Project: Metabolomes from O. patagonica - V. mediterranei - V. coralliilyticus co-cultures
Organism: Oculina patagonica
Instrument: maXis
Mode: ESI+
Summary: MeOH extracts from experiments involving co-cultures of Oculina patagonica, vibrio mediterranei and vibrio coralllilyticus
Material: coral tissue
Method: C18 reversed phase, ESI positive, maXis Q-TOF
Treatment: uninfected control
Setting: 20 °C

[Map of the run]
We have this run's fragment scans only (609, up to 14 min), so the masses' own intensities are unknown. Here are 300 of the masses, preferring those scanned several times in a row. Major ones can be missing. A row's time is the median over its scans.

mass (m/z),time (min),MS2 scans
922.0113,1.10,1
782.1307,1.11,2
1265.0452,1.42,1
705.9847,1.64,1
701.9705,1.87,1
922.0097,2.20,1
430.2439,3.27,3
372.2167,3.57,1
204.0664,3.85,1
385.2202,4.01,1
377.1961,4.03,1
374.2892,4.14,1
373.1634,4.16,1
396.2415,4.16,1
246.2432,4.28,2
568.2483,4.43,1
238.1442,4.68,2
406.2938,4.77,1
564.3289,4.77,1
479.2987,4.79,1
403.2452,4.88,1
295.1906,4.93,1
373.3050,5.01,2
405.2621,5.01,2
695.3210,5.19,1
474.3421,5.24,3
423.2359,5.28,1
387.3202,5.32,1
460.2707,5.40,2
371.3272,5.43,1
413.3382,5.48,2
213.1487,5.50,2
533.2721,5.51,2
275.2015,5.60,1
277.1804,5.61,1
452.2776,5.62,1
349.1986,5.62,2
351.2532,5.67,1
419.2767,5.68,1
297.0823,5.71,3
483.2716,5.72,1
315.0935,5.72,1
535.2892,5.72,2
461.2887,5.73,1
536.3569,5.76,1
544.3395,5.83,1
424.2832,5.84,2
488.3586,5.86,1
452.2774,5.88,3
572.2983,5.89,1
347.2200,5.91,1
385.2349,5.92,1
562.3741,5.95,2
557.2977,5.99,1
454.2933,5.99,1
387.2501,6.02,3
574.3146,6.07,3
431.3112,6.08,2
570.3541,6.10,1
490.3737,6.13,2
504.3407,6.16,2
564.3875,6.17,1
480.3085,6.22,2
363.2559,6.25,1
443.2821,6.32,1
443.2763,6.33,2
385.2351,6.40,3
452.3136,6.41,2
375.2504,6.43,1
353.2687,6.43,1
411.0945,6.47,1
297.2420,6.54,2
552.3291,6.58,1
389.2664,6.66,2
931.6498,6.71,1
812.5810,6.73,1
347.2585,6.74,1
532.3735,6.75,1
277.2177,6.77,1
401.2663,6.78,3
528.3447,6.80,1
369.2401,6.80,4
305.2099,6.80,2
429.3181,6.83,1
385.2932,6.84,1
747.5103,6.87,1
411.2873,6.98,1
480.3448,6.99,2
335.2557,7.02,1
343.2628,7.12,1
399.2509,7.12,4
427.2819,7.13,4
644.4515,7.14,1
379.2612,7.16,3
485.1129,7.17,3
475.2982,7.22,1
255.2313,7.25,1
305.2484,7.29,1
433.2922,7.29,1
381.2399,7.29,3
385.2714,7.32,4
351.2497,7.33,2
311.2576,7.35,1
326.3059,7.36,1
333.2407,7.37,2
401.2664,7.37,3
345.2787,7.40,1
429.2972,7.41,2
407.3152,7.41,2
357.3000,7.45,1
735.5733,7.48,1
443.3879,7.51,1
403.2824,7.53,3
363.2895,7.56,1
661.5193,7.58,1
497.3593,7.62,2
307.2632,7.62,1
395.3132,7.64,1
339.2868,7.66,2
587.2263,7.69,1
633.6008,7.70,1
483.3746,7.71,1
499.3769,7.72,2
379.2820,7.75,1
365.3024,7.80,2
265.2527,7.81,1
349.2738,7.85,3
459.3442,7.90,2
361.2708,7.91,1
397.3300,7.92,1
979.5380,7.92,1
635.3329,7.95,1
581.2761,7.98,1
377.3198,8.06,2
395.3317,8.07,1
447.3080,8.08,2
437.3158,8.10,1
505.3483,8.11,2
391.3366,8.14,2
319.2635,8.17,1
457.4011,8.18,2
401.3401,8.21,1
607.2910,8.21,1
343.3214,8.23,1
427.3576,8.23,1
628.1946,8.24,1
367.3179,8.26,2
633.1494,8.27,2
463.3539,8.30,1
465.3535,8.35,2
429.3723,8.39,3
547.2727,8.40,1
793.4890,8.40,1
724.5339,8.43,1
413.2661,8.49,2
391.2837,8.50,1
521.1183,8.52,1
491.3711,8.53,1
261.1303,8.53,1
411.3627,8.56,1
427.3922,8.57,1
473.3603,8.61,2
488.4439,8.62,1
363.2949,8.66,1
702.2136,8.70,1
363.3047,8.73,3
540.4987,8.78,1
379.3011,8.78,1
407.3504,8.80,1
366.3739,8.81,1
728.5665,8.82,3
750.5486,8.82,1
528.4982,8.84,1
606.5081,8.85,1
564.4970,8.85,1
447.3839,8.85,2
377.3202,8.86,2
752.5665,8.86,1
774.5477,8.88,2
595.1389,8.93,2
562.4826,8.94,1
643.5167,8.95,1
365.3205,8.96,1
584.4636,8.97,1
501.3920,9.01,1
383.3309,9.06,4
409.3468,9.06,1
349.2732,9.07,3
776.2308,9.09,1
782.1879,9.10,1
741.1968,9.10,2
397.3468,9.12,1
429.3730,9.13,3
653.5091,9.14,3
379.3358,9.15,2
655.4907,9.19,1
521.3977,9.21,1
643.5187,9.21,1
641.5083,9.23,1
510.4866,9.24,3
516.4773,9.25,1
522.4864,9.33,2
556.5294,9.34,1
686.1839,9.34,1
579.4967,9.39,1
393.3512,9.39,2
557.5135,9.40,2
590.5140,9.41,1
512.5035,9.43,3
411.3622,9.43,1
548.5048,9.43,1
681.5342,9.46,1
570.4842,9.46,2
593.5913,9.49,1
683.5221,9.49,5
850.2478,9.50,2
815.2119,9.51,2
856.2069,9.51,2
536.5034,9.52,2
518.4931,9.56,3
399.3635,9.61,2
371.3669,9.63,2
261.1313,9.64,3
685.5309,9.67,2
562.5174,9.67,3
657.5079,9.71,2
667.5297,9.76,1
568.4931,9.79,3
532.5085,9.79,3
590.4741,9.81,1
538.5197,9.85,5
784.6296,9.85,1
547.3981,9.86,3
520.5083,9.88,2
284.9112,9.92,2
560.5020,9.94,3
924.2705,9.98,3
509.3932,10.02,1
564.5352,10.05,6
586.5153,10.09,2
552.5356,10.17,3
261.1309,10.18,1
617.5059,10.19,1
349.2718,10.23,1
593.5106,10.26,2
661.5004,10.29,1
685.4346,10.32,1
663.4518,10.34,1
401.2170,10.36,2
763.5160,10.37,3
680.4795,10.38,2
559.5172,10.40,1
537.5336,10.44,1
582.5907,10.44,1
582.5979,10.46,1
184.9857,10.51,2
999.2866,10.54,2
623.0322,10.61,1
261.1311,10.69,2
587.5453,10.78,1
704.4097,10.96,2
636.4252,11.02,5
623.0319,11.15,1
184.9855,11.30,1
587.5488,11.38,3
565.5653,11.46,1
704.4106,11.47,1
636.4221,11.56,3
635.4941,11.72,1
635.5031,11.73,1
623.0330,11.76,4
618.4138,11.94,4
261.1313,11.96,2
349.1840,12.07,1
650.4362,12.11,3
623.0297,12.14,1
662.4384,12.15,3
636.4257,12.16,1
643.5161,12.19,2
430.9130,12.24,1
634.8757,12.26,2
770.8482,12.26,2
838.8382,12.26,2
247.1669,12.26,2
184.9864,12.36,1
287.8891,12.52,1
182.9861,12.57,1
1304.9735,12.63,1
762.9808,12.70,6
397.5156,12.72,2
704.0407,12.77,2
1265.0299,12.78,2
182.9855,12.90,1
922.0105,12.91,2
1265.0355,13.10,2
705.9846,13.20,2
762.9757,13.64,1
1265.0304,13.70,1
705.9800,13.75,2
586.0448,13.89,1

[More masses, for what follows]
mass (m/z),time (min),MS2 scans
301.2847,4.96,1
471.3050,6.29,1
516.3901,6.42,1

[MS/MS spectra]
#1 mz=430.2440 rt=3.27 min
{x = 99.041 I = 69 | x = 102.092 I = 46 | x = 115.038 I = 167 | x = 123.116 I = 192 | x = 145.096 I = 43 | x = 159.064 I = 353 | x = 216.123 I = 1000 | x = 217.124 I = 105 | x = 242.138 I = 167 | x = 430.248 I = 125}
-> Fragment formulas: 242.138 C12H20NO4+, 216.123 C10H18NO4+, 123.116 C9H15+, 115.038 C5H7O3+. Likely COC(=O)CCC(=O)OCCN1C(C)(C)CC(OC(=O)CCC(=O)OC)CC1(C)C (C21H35NO8, [M+H]+).
Chance of each structure for C21H35NO8 [M+H]+:
  75% COC(=O)CCC(=O)OCCN1C(C)(C)CC(OC(=O)CCC(=O)OC)CC1(C)C
  25% something else

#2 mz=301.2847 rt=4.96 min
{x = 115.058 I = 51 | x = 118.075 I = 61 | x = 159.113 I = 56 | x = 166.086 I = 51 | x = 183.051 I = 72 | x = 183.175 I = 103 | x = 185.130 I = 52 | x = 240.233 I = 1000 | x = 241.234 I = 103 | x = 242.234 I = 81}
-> Fragments: 240.233 C15H30NO+, 183.175 C12H23O+. Tentatively lauramidopropyl dimethylamine oxide, CCCCCCCCCCCC(=O)NCCC[N+](C)(C)[O-] or a related isomer (C17H36N2O2, [M+H]+).

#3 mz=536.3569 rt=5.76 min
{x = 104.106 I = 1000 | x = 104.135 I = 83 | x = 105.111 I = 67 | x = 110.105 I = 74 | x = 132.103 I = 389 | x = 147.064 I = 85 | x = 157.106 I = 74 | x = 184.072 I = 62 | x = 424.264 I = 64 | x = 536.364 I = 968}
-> Tentatively LDGCC 20:5, CCC=CCC=CCC=CCC=CCC=CCCCC(=O)OCC(O)COC(OCC[N+](C)(C)C)C(=O)[O-] or a related isomer (C30H49NO7, [M+H]+).
Chance of each structure for C30H49NO7 [M+H]+:
  13% LDGCC 20:5, CCC=CCC=CCC=CCC=CCC=CCCCC(=O)OCC(O)COC(OCC[N+](C)(C)C)C(=O)[O-]
  87% something else

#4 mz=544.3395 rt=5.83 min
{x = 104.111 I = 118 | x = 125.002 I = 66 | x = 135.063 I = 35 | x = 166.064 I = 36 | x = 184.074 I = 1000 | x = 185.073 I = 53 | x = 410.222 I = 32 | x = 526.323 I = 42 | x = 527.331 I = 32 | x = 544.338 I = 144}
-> Likely the lipid LPC 20:4 (C28H50NO7P, [M+H]+).

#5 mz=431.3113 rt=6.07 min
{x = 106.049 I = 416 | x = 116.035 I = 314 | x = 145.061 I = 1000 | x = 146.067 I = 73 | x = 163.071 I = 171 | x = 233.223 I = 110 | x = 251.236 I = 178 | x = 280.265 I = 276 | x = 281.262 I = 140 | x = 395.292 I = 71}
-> Fragment formulas: 280.265 C18H34NO+, 251.236 C17H31O+, 163.071 C5H11N2O4+, 145.061 C5H9N2O3+, 116.035 C4H6NO3+, 106.049 C3H8NO3+. Tentatively N-3-hydroxy-13-methyl-hexadecanoyl glycyl-serine, CC(C)CCCCCCCCCCCC(O)CC(=O)NCC(=O)NC(CO)C(=O)O or a related isomer (C22H42N2O6, [M+H]+). Class: Carboxylic acids and derivatives.

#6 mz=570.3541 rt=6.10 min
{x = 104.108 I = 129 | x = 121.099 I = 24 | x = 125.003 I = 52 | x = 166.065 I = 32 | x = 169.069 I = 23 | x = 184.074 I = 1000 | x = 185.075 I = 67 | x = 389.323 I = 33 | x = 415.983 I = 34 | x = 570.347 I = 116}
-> Fragment formulas: 184.074 C5H15NO4P+, 104.108 C5H14NO+. Fragments are those of a lysophosphatidylcholine. Mass fits LPC 22:5, C30H52NO7P, as [M+H]+. The chain is known only by its carbons and double bonds.

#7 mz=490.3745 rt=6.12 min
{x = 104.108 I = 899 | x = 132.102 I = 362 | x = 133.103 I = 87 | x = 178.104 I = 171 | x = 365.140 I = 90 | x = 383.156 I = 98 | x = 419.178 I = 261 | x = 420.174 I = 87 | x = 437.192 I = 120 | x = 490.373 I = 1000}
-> Fragments: 132.102 C6H14NO2+, 104.108 C5H14NO+. Likely LDGCC 16:0, CCCCCCCCCCCCCCCC(=O)OCC(O)COC(OCC[N+](C)(C)C)C(=O)[O-] or a close isomer (C26H51NO7, [M+H]+).
Chance of each structure:
  21% LDGCC 16:0, CCCCCCCCCCCCCCCC(=O)OCC(O)COC(OCC[N+](C)(C)C)C(=O)[O-] as [M+H]+
  4% LDGCC 16:0, CCCCCCCCCCCCCCCC(=O)OCC(O)COC(OCC[N+](C)(C)C)C(=O)O as [M]+
  75% something else

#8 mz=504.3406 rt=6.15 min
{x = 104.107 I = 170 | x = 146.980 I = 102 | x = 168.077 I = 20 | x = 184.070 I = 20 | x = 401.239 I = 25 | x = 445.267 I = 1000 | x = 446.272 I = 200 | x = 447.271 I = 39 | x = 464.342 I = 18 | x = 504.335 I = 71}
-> A weak lead: LPC O-16:0, C24H52NO6P, [M+Na]+.

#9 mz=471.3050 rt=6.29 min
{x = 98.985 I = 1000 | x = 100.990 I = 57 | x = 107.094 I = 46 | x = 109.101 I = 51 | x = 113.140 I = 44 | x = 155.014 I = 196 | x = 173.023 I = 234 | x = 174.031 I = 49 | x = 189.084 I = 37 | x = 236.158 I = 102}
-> A weak lead: LPG O-16:0, C22H47O8P, [M+H]+. This scan alone may not settle the call.

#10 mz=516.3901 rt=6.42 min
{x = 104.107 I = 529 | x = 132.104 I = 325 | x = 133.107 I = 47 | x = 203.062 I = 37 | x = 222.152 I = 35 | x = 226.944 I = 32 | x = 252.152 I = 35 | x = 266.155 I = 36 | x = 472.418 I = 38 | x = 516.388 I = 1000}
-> Likely LDGCC 18:1, CCCCCCCCC=CCCCCCCCC(=O)OCC(O)COC(OCC[N+](C)(C)C)C(=O)[O-] or a close isomer (C28H53NO7, [M+H]+).
Chance of each structure for C28H53NO7 [M+H]+:
  21% LDGCC 18:1, CCCCCCCCC=CCCCCCCCC(=O)OCC(O)COC(OCC[N+](C)(C)C)C(=O)[O-]
  79% something else

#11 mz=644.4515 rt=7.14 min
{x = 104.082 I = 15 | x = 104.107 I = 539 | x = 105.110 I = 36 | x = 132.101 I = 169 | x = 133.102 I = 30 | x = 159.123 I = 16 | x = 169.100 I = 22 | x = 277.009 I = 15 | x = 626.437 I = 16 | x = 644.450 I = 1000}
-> Assigned product ions: 169.100 C13H13+, 132.101 C6H14NO2+, 104.107 C5H14NO+. Likely CCC=CCC=CCC=CCC=CCC=CCC=CCC=CCCCCCC(=O)OCC(O)COC(OCC[N+](C)(C)C)C(=O)[O-] or a close isomer (C38H61NO7, [M+H]+).

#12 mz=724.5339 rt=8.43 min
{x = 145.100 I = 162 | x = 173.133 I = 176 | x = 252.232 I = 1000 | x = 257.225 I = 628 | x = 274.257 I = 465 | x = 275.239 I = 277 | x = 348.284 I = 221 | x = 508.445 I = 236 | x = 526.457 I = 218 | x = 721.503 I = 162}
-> Fragment formulas: 275.239 C19H31O+, 257.225 C19H29+, 252.232 C16H30NO+, 173.133 C13H17+. Likely the lipid HexCer 35:4;O3 (C41H73NO9, [M+H]+).

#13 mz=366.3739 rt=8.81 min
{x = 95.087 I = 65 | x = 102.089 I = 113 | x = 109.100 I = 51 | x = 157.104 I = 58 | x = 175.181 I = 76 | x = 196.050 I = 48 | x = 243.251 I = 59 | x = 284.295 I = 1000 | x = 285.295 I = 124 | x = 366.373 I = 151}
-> Tentatively N-cyclohexyloctadecanamide, CCCCCCCCCCCCCCCCCC(=O)NC1CCCCC1 or a related isomer (C24H47NO, [M+H]+). This scan alone may not settle the call.

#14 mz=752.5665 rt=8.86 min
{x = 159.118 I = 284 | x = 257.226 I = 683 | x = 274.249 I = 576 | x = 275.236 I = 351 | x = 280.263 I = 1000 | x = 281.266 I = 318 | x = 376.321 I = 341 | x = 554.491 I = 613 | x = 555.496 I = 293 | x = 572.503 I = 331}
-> A weak lead: HexCer 37:4;O3, C43H77NO9, [M+H]+.

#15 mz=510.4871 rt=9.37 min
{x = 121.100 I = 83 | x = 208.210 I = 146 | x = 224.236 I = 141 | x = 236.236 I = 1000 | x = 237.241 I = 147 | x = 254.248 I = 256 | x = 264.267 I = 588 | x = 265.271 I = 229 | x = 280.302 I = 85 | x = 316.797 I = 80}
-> A weak lead: Cer 32:1;O2, C32H63NO3, [M+H]+. This scan alone may not settle the call.

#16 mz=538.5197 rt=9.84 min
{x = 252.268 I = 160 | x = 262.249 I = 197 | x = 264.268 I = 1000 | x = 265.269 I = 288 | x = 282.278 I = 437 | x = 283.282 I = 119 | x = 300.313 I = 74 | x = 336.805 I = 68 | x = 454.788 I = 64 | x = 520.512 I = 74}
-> Assigned product ions: 282.278 C18H36NO+, 264.268 C18H34N+. Cer 18:1;O2/16:0, C34H67NO3, [M+H]+; ceramide by its class-specific fragments.

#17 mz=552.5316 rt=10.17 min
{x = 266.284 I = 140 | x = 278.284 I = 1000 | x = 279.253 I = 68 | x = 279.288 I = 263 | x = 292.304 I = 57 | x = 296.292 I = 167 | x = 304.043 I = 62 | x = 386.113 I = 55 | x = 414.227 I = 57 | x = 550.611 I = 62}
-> Fragment formulas: 278.284 C19H36N+, 266.284 C18H36N+. Likely the lipid Cer 35:1;O2 (C35H69NO3, [M+H]+).

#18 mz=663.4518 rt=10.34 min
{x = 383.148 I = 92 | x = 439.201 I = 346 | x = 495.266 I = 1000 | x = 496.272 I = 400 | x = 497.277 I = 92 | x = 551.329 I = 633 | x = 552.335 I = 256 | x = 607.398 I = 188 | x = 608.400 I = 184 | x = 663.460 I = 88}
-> Assigned ions: 551.329 C34H48O4P+, 495.266 C30H40O4P+. C42H63O4P, seen as [M+H]+. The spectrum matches Tris(2,4-di-tert-butylphenyl)phosphate, CC(C)(C)c1ccc(OP(=O)(Oc2ccc(C(C)(C)C)cc2C(C)(C)C)Oc2ccc(C(C)(C)C)cc2C(C)(C)C)c(C(C)(C)C)c1 (MSI level 2).

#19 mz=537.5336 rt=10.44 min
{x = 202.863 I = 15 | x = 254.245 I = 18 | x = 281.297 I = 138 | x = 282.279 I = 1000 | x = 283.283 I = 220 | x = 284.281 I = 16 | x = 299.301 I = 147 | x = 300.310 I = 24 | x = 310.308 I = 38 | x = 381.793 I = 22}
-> Tentatively N-[2-(hexadecanoylamino)ethyl]hexadecanamide, CCCCCCCCCCCCCCCC(=O)NCCNC(=O)CCCCCCCCCCCCCCC or a related isomer (C34H68N2O2, [M+H]+). This scan alone may not settle the call.

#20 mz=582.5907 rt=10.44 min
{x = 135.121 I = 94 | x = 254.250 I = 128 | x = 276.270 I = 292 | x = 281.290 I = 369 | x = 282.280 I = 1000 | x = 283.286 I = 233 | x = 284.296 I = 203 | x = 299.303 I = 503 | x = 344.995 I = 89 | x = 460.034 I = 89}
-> Tentatively N-[2-(hexadecanoylamino)ethyl]octadecanamide, CCCCCCCCCCCCCCCCCC(=O)NCCNC(=O)CCCCCCCCCCCCCCC or a related isomer (C36H72N2O2, [M+NH4]+). This scan alone may not settle the call.

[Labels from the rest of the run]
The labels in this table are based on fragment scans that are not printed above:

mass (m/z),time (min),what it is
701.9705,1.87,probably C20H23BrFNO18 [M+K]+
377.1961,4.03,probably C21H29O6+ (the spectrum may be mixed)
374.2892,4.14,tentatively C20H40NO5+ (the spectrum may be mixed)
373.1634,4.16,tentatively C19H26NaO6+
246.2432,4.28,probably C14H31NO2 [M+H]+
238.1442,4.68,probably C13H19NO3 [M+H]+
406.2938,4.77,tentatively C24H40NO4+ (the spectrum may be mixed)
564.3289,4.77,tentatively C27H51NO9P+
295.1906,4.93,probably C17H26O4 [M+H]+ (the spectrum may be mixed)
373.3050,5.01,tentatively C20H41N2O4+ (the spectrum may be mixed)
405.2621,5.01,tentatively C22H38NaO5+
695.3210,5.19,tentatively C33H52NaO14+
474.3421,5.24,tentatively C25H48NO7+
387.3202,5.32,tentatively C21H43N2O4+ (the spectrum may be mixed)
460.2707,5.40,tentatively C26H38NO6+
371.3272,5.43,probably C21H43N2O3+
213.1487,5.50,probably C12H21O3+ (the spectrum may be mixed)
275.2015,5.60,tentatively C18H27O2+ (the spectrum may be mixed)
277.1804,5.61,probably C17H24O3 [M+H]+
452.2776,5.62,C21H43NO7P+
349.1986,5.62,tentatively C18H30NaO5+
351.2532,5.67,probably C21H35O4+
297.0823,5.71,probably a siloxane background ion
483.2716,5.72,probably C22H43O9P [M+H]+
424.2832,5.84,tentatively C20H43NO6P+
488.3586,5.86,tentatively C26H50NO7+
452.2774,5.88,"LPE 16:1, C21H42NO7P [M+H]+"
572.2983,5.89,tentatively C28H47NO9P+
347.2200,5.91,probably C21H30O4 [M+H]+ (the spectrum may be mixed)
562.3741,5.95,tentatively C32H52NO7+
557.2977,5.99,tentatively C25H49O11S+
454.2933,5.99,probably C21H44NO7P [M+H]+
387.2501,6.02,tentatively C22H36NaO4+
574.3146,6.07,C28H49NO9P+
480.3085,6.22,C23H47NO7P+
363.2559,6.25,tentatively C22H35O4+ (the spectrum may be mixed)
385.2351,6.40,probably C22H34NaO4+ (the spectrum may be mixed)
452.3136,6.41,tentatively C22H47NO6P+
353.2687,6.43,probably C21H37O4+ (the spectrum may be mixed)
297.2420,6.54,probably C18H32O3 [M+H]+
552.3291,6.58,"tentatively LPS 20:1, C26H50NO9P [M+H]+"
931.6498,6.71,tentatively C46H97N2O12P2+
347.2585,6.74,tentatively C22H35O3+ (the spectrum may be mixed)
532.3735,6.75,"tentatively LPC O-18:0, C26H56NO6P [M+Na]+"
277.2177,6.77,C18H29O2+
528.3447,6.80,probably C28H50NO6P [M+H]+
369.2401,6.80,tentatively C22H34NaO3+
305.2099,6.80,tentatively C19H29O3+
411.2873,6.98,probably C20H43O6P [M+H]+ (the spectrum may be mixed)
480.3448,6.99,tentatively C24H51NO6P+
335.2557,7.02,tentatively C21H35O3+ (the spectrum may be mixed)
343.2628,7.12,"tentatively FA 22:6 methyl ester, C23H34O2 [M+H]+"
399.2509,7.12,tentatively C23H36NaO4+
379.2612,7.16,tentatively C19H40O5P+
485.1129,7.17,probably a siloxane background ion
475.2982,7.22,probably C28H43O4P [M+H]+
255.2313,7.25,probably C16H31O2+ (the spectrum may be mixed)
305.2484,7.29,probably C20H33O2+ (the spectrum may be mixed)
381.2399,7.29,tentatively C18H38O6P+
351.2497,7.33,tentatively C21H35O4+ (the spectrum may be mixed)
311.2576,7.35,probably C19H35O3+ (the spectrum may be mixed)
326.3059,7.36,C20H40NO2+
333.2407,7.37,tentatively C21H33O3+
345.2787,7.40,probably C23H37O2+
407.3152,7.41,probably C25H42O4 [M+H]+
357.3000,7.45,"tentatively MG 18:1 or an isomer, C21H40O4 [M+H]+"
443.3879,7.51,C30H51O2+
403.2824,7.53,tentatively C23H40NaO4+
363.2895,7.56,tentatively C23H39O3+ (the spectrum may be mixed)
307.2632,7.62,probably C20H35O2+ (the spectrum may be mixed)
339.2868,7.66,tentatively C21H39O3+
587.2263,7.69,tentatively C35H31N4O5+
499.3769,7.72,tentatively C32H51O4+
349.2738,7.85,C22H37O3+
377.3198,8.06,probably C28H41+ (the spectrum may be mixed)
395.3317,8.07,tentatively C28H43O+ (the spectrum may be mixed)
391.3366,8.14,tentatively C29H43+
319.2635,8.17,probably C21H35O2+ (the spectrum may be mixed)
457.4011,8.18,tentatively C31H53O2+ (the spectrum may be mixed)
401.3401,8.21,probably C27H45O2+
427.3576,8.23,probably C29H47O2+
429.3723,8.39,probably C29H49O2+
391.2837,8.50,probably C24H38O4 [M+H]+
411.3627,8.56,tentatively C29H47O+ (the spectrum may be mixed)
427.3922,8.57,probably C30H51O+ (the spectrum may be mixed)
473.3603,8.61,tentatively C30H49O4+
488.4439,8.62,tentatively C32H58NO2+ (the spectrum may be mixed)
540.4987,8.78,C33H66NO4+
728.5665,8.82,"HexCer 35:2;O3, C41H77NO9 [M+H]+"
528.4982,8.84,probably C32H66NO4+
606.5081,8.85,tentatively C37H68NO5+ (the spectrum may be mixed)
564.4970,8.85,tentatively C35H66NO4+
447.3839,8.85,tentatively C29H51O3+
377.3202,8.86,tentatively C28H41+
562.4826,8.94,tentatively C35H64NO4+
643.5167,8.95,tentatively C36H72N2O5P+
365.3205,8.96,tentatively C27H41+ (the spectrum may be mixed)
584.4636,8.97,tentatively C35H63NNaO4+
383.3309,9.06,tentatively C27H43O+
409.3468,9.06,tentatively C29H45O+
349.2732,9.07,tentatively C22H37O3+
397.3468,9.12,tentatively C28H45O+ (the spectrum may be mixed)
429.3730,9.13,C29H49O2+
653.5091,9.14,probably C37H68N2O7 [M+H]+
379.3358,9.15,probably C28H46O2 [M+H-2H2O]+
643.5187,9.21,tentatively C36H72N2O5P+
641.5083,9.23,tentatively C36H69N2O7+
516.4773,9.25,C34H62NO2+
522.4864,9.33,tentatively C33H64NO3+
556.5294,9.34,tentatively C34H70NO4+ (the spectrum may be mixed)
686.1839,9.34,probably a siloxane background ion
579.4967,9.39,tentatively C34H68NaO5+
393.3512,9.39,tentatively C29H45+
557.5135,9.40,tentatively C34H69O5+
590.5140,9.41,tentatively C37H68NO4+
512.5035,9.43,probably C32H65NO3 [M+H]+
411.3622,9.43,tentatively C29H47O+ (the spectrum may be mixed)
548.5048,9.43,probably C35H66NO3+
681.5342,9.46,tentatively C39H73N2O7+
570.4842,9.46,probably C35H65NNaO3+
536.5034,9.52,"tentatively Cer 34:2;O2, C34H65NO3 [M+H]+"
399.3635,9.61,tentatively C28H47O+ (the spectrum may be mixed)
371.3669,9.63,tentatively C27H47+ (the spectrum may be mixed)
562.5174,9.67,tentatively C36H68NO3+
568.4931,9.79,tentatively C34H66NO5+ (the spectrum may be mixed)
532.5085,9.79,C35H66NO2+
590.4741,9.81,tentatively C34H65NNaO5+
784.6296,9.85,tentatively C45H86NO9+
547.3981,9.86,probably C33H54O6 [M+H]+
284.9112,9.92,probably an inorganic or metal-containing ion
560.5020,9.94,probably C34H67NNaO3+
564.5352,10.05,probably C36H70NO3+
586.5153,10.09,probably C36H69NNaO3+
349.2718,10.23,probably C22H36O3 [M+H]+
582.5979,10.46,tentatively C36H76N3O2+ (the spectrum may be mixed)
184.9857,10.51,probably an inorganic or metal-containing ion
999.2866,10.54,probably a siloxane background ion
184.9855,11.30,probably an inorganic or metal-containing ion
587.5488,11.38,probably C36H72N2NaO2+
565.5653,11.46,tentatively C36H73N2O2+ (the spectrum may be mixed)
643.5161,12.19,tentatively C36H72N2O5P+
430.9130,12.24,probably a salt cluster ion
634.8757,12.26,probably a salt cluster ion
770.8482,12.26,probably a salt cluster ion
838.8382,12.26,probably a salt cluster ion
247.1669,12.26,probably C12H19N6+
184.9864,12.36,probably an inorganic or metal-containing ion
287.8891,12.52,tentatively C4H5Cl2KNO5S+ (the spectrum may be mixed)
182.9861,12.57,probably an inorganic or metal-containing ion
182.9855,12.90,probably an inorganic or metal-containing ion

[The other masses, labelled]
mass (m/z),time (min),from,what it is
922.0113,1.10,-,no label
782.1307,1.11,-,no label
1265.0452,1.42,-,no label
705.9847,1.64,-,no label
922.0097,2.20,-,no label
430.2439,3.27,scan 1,"likely COC(=O)CCC(=O)OCCN1C(C)(C)CC(OC(=O)CCC(=O)OC)CC1(C)C, C21H35NO8 [M+H]+, usually a lab contaminant"
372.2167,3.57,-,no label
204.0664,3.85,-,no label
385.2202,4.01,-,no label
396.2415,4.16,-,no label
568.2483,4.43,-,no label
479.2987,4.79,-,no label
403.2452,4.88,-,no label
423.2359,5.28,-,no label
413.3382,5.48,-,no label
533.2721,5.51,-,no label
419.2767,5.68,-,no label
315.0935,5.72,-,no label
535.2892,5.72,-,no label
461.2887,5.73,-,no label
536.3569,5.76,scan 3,"tentatively LDGCC 20:5 or an isomer, C30H49NO7 [M+H]+"
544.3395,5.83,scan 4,"likely LPC 20:4, C28H50NO7P [M+H]+"
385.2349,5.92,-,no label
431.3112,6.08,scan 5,"tentatively N-3-hydroxy-13-methyl-hexadecanoyl glycyl-serine or an isomer, C22H42N2O6 [M+H]+"
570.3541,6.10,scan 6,"LPC 22:5, C30H52NO7P [M+H]+"
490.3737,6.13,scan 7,"likely LDGCC 16:0 or an isomer, C26H51NO7 [M+H]+"
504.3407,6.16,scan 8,"tentatively LPC O-16:0, C24H52NO6P [M+Na]+"
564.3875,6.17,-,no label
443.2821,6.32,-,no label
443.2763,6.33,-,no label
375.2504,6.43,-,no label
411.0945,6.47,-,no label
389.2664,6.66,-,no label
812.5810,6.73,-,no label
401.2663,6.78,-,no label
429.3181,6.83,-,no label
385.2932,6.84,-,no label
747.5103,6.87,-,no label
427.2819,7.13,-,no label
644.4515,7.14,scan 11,"likely CCC=CCC=CCC=CCC=CCC=CCC=CCC=CCCCCCC(=O)OCC(O)COC(OCC[N+](C)(C)C)C(=O)[O-] or an isomer, C38H61NO7 [M+H]+"
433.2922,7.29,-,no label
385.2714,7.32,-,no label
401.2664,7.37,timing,probably [M+2Na-H]+ of the molecule that gives 357.3000 (tentatively MG 18:1 or an isomer)
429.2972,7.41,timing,probably [M+Na]+ of the molecule that gives 407.3152 (C25H42O4)
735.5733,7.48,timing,probably [2M+Na]+ of the molecule that gives 357.3000 (tentatively MG 18:1 or an isomer)
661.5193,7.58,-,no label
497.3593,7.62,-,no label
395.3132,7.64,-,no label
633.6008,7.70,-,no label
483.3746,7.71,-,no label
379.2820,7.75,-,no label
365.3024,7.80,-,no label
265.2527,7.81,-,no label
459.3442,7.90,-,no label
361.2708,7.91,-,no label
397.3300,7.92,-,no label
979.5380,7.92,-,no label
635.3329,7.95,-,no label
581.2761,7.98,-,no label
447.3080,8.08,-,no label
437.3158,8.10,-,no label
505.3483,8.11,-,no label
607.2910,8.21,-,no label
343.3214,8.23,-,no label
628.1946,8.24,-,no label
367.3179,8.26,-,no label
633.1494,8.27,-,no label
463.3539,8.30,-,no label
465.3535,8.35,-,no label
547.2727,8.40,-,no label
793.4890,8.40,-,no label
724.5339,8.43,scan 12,"likely HexCer 35:4;O3, C41H73NO9 [M+H]+"
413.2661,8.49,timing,probably [M+Na]+ of the molecule that gives 391.2837 (C24H38O4)
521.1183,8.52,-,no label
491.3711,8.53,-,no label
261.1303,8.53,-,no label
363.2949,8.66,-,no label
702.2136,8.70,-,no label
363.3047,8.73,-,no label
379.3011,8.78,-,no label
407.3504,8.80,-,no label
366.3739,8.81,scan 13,"tentatively N-cyclohexyloctadecanamide or an isomer, C24H47NO [M+H]+, usually a lab contaminant"
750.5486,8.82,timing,probably [M+Na]+ of the molecule that gives 728.5665 (HexCer 35:2;O3)
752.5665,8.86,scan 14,"tentatively HexCer 37:4;O3, C43H77NO9 [M+H]+"
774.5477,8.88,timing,probably [M+Na]+ of the molecule that gives 752.5665 (tentatively HexCer 37:4;O3)
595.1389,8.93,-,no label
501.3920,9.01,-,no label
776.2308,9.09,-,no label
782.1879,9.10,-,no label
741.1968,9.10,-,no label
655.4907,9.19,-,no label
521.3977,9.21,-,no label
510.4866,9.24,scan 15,"tentatively Cer 32:1;O2, C32H63NO3 [M+H]+"
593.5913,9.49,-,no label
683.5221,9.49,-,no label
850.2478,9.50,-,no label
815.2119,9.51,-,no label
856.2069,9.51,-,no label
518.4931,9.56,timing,probably [M+H-H2O]+ of the molecule that gives 536.5034 (tentatively Cer 34:2;O2)
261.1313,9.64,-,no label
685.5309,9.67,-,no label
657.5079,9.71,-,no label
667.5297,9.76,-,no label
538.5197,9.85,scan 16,"Cer 18:1;O2/16:0, C34H67NO3 [M+H]+"
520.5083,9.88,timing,probably [M+H-H2O]+ of the molecule that gives 538.5197 (Cer 18:1;O2/16:0)
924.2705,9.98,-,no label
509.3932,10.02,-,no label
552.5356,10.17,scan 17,"likely Cer 35:1;O2, C35H69NO3 [M+H]+"
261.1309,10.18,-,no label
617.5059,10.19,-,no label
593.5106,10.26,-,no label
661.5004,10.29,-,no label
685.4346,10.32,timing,"probably [M+Na]+ of the molecule that gives 663.4518 (putatively Tris(2,4-di-tert-butylphenyl)phosphate), usually a lab contaminant"
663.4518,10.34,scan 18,"putatively Tris(2,4-di-tert-butylphenyl)phosphate, C42H63O4P [M+H]+, usually a lab contaminant"
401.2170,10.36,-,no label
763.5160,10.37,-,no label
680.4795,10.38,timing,"probably [M+NH4]+ of the molecule that gives 663.4518 (putatively Tris(2,4-di-tert-butylphenyl)phosphate), usually a lab contaminant"
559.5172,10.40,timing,"probably [M+Na]+ of the molecule that gives 537.5336 (tentatively N-[2-(hexadecanoylamino)ethyl]hexadecanamide or an isomer), usually a lab contaminant"
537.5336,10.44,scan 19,"tentatively N-[2-(hexadecanoylamino)ethyl]hexadecanamide or an isomer, C34H68N2O2 [M+H]+, usually a lab contaminant"
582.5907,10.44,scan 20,"tentatively N-[2-(hexadecanoylamino)ethyl]octadecanamide or an isomer, C36H72N2O2 [M+NH4]+, usually a lab contaminant"
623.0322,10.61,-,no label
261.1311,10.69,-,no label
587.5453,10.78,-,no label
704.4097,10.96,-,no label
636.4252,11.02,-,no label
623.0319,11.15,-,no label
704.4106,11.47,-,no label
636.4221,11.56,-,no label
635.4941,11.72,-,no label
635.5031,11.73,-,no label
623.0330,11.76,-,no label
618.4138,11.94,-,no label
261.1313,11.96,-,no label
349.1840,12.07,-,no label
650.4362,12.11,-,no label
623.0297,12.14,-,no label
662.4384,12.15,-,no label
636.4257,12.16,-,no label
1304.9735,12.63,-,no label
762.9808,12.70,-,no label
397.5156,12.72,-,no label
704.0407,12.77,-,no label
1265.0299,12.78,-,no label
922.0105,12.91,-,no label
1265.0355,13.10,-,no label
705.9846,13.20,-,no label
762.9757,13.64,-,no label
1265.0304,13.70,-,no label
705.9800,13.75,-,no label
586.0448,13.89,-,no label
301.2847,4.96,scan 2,"tentatively lauramidopropyl dimethylamine oxide or an isomer, C17H36N2O2 [M+H]+, usually a lab contaminant"
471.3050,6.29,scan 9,"tentatively LPG O-16:0, C22H47O8P [M+H]+"
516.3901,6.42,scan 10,"likely LDGCC 18:1 or an isomer, C28H53NO7 [M+H]+"

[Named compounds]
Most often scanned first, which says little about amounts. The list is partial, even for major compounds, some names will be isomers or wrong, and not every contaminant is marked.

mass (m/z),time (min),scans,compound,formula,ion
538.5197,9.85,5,Cer 18:1;O2/16:0,C34H67NO3,[M+H]+
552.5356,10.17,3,likely Cer 35:1;O2,C35H69NO3,[M+H]+
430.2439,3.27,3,"likely COC(=O)CCC(=O)OCCN1C(C)(C)CC(OC(=O)CCC(=O)OC)CC1(C)C, usually a lab contaminant",C21H35NO8,[M+H]+
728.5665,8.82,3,HexCer 35:2;O3,C41H77NO9,[M+H]+
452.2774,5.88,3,LPE 16:1,C21H42NO7P,[M+H]+
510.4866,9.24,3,tentatively Cer 32:1;O2,C32H63NO3,[M+H]+
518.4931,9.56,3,tentatively Cer 34:2;O2,C34H65NO3,probably [M+H-H2O]+
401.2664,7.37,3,tentatively MG 18:1 or an isomer,C21H40O4,probably [M+2Na-H]+
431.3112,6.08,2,tentatively N-3-hydroxy-13-methyl-hexadecanoyl glycyl-serine or an isomer,C22H42N2O6,[M+H]+
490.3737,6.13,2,likely LDGCC 16:0 or an isomer,C26H51NO7,[M+H]+
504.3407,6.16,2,tentatively LPC O-16:0,C24H52NO6P,[M+Na]+
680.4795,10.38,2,"putatively Tris(2,4-di-tert-butylphenyl)phosphate, usually a lab contaminant",C42H63O4P,probably [M+NH4]+
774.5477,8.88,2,tentatively HexCer 37:4;O3,C43H77NO9,probably [M+Na]+
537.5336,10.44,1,"tentatively N-[2-(hexadecanoylamino)ethyl]hexadecanamide or an isomer, usually a lab contaminant",C34H68N2O2,[M+H]+
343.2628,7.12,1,tentatively FA 22:6 methyl ester,C23H34O2,[M+H]+
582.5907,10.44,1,"tentatively N-[2-(hexadecanoylamino)ethyl]octadecanamide or an isomer, usually a lab contaminant",C36H72N2O2,[M+NH4]+
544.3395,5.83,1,likely LPC 20:4,C28H50NO7P,[M+H]+
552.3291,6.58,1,tentatively LPS 20:1,C26H50NO9P,[M+H]+
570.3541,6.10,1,LPC 22:5,C30H52NO7P,[M+H]+
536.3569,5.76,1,tentatively LDGCC 20:5 or an isomer,C30H49NO7,[M+H]+
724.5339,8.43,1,likely HexCer 35:4;O3,C41H73NO9,[M+H]+
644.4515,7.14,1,likely CCC=CCC=CCC=CCC=CCC=CCC=CCC=CCCCCCC(=O)OCC(O)COC(OCC[N+](C)(C)C)C(=O)[O-] or an isomer,C38H61NO7,[M+H]+
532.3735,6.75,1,tentatively LPC O-18:0,C26H56NO6P,[M+Na]+
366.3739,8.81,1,"tentatively N-cyclohexyloctadecanamide or an isomer, usually a lab contaminant",C24H47NO,[M+H]+
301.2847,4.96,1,"tentatively lauramidopropyl dimethylamine oxide or an isomer, usually a lab contaminant",C17H36N2O2,[M+H]+
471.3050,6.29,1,tentatively LPG O-16:0,C22H47O8P,[M+H]+
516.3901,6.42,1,likely LDGCC 18:1 or an isomer,C28H53NO7,[M+H]+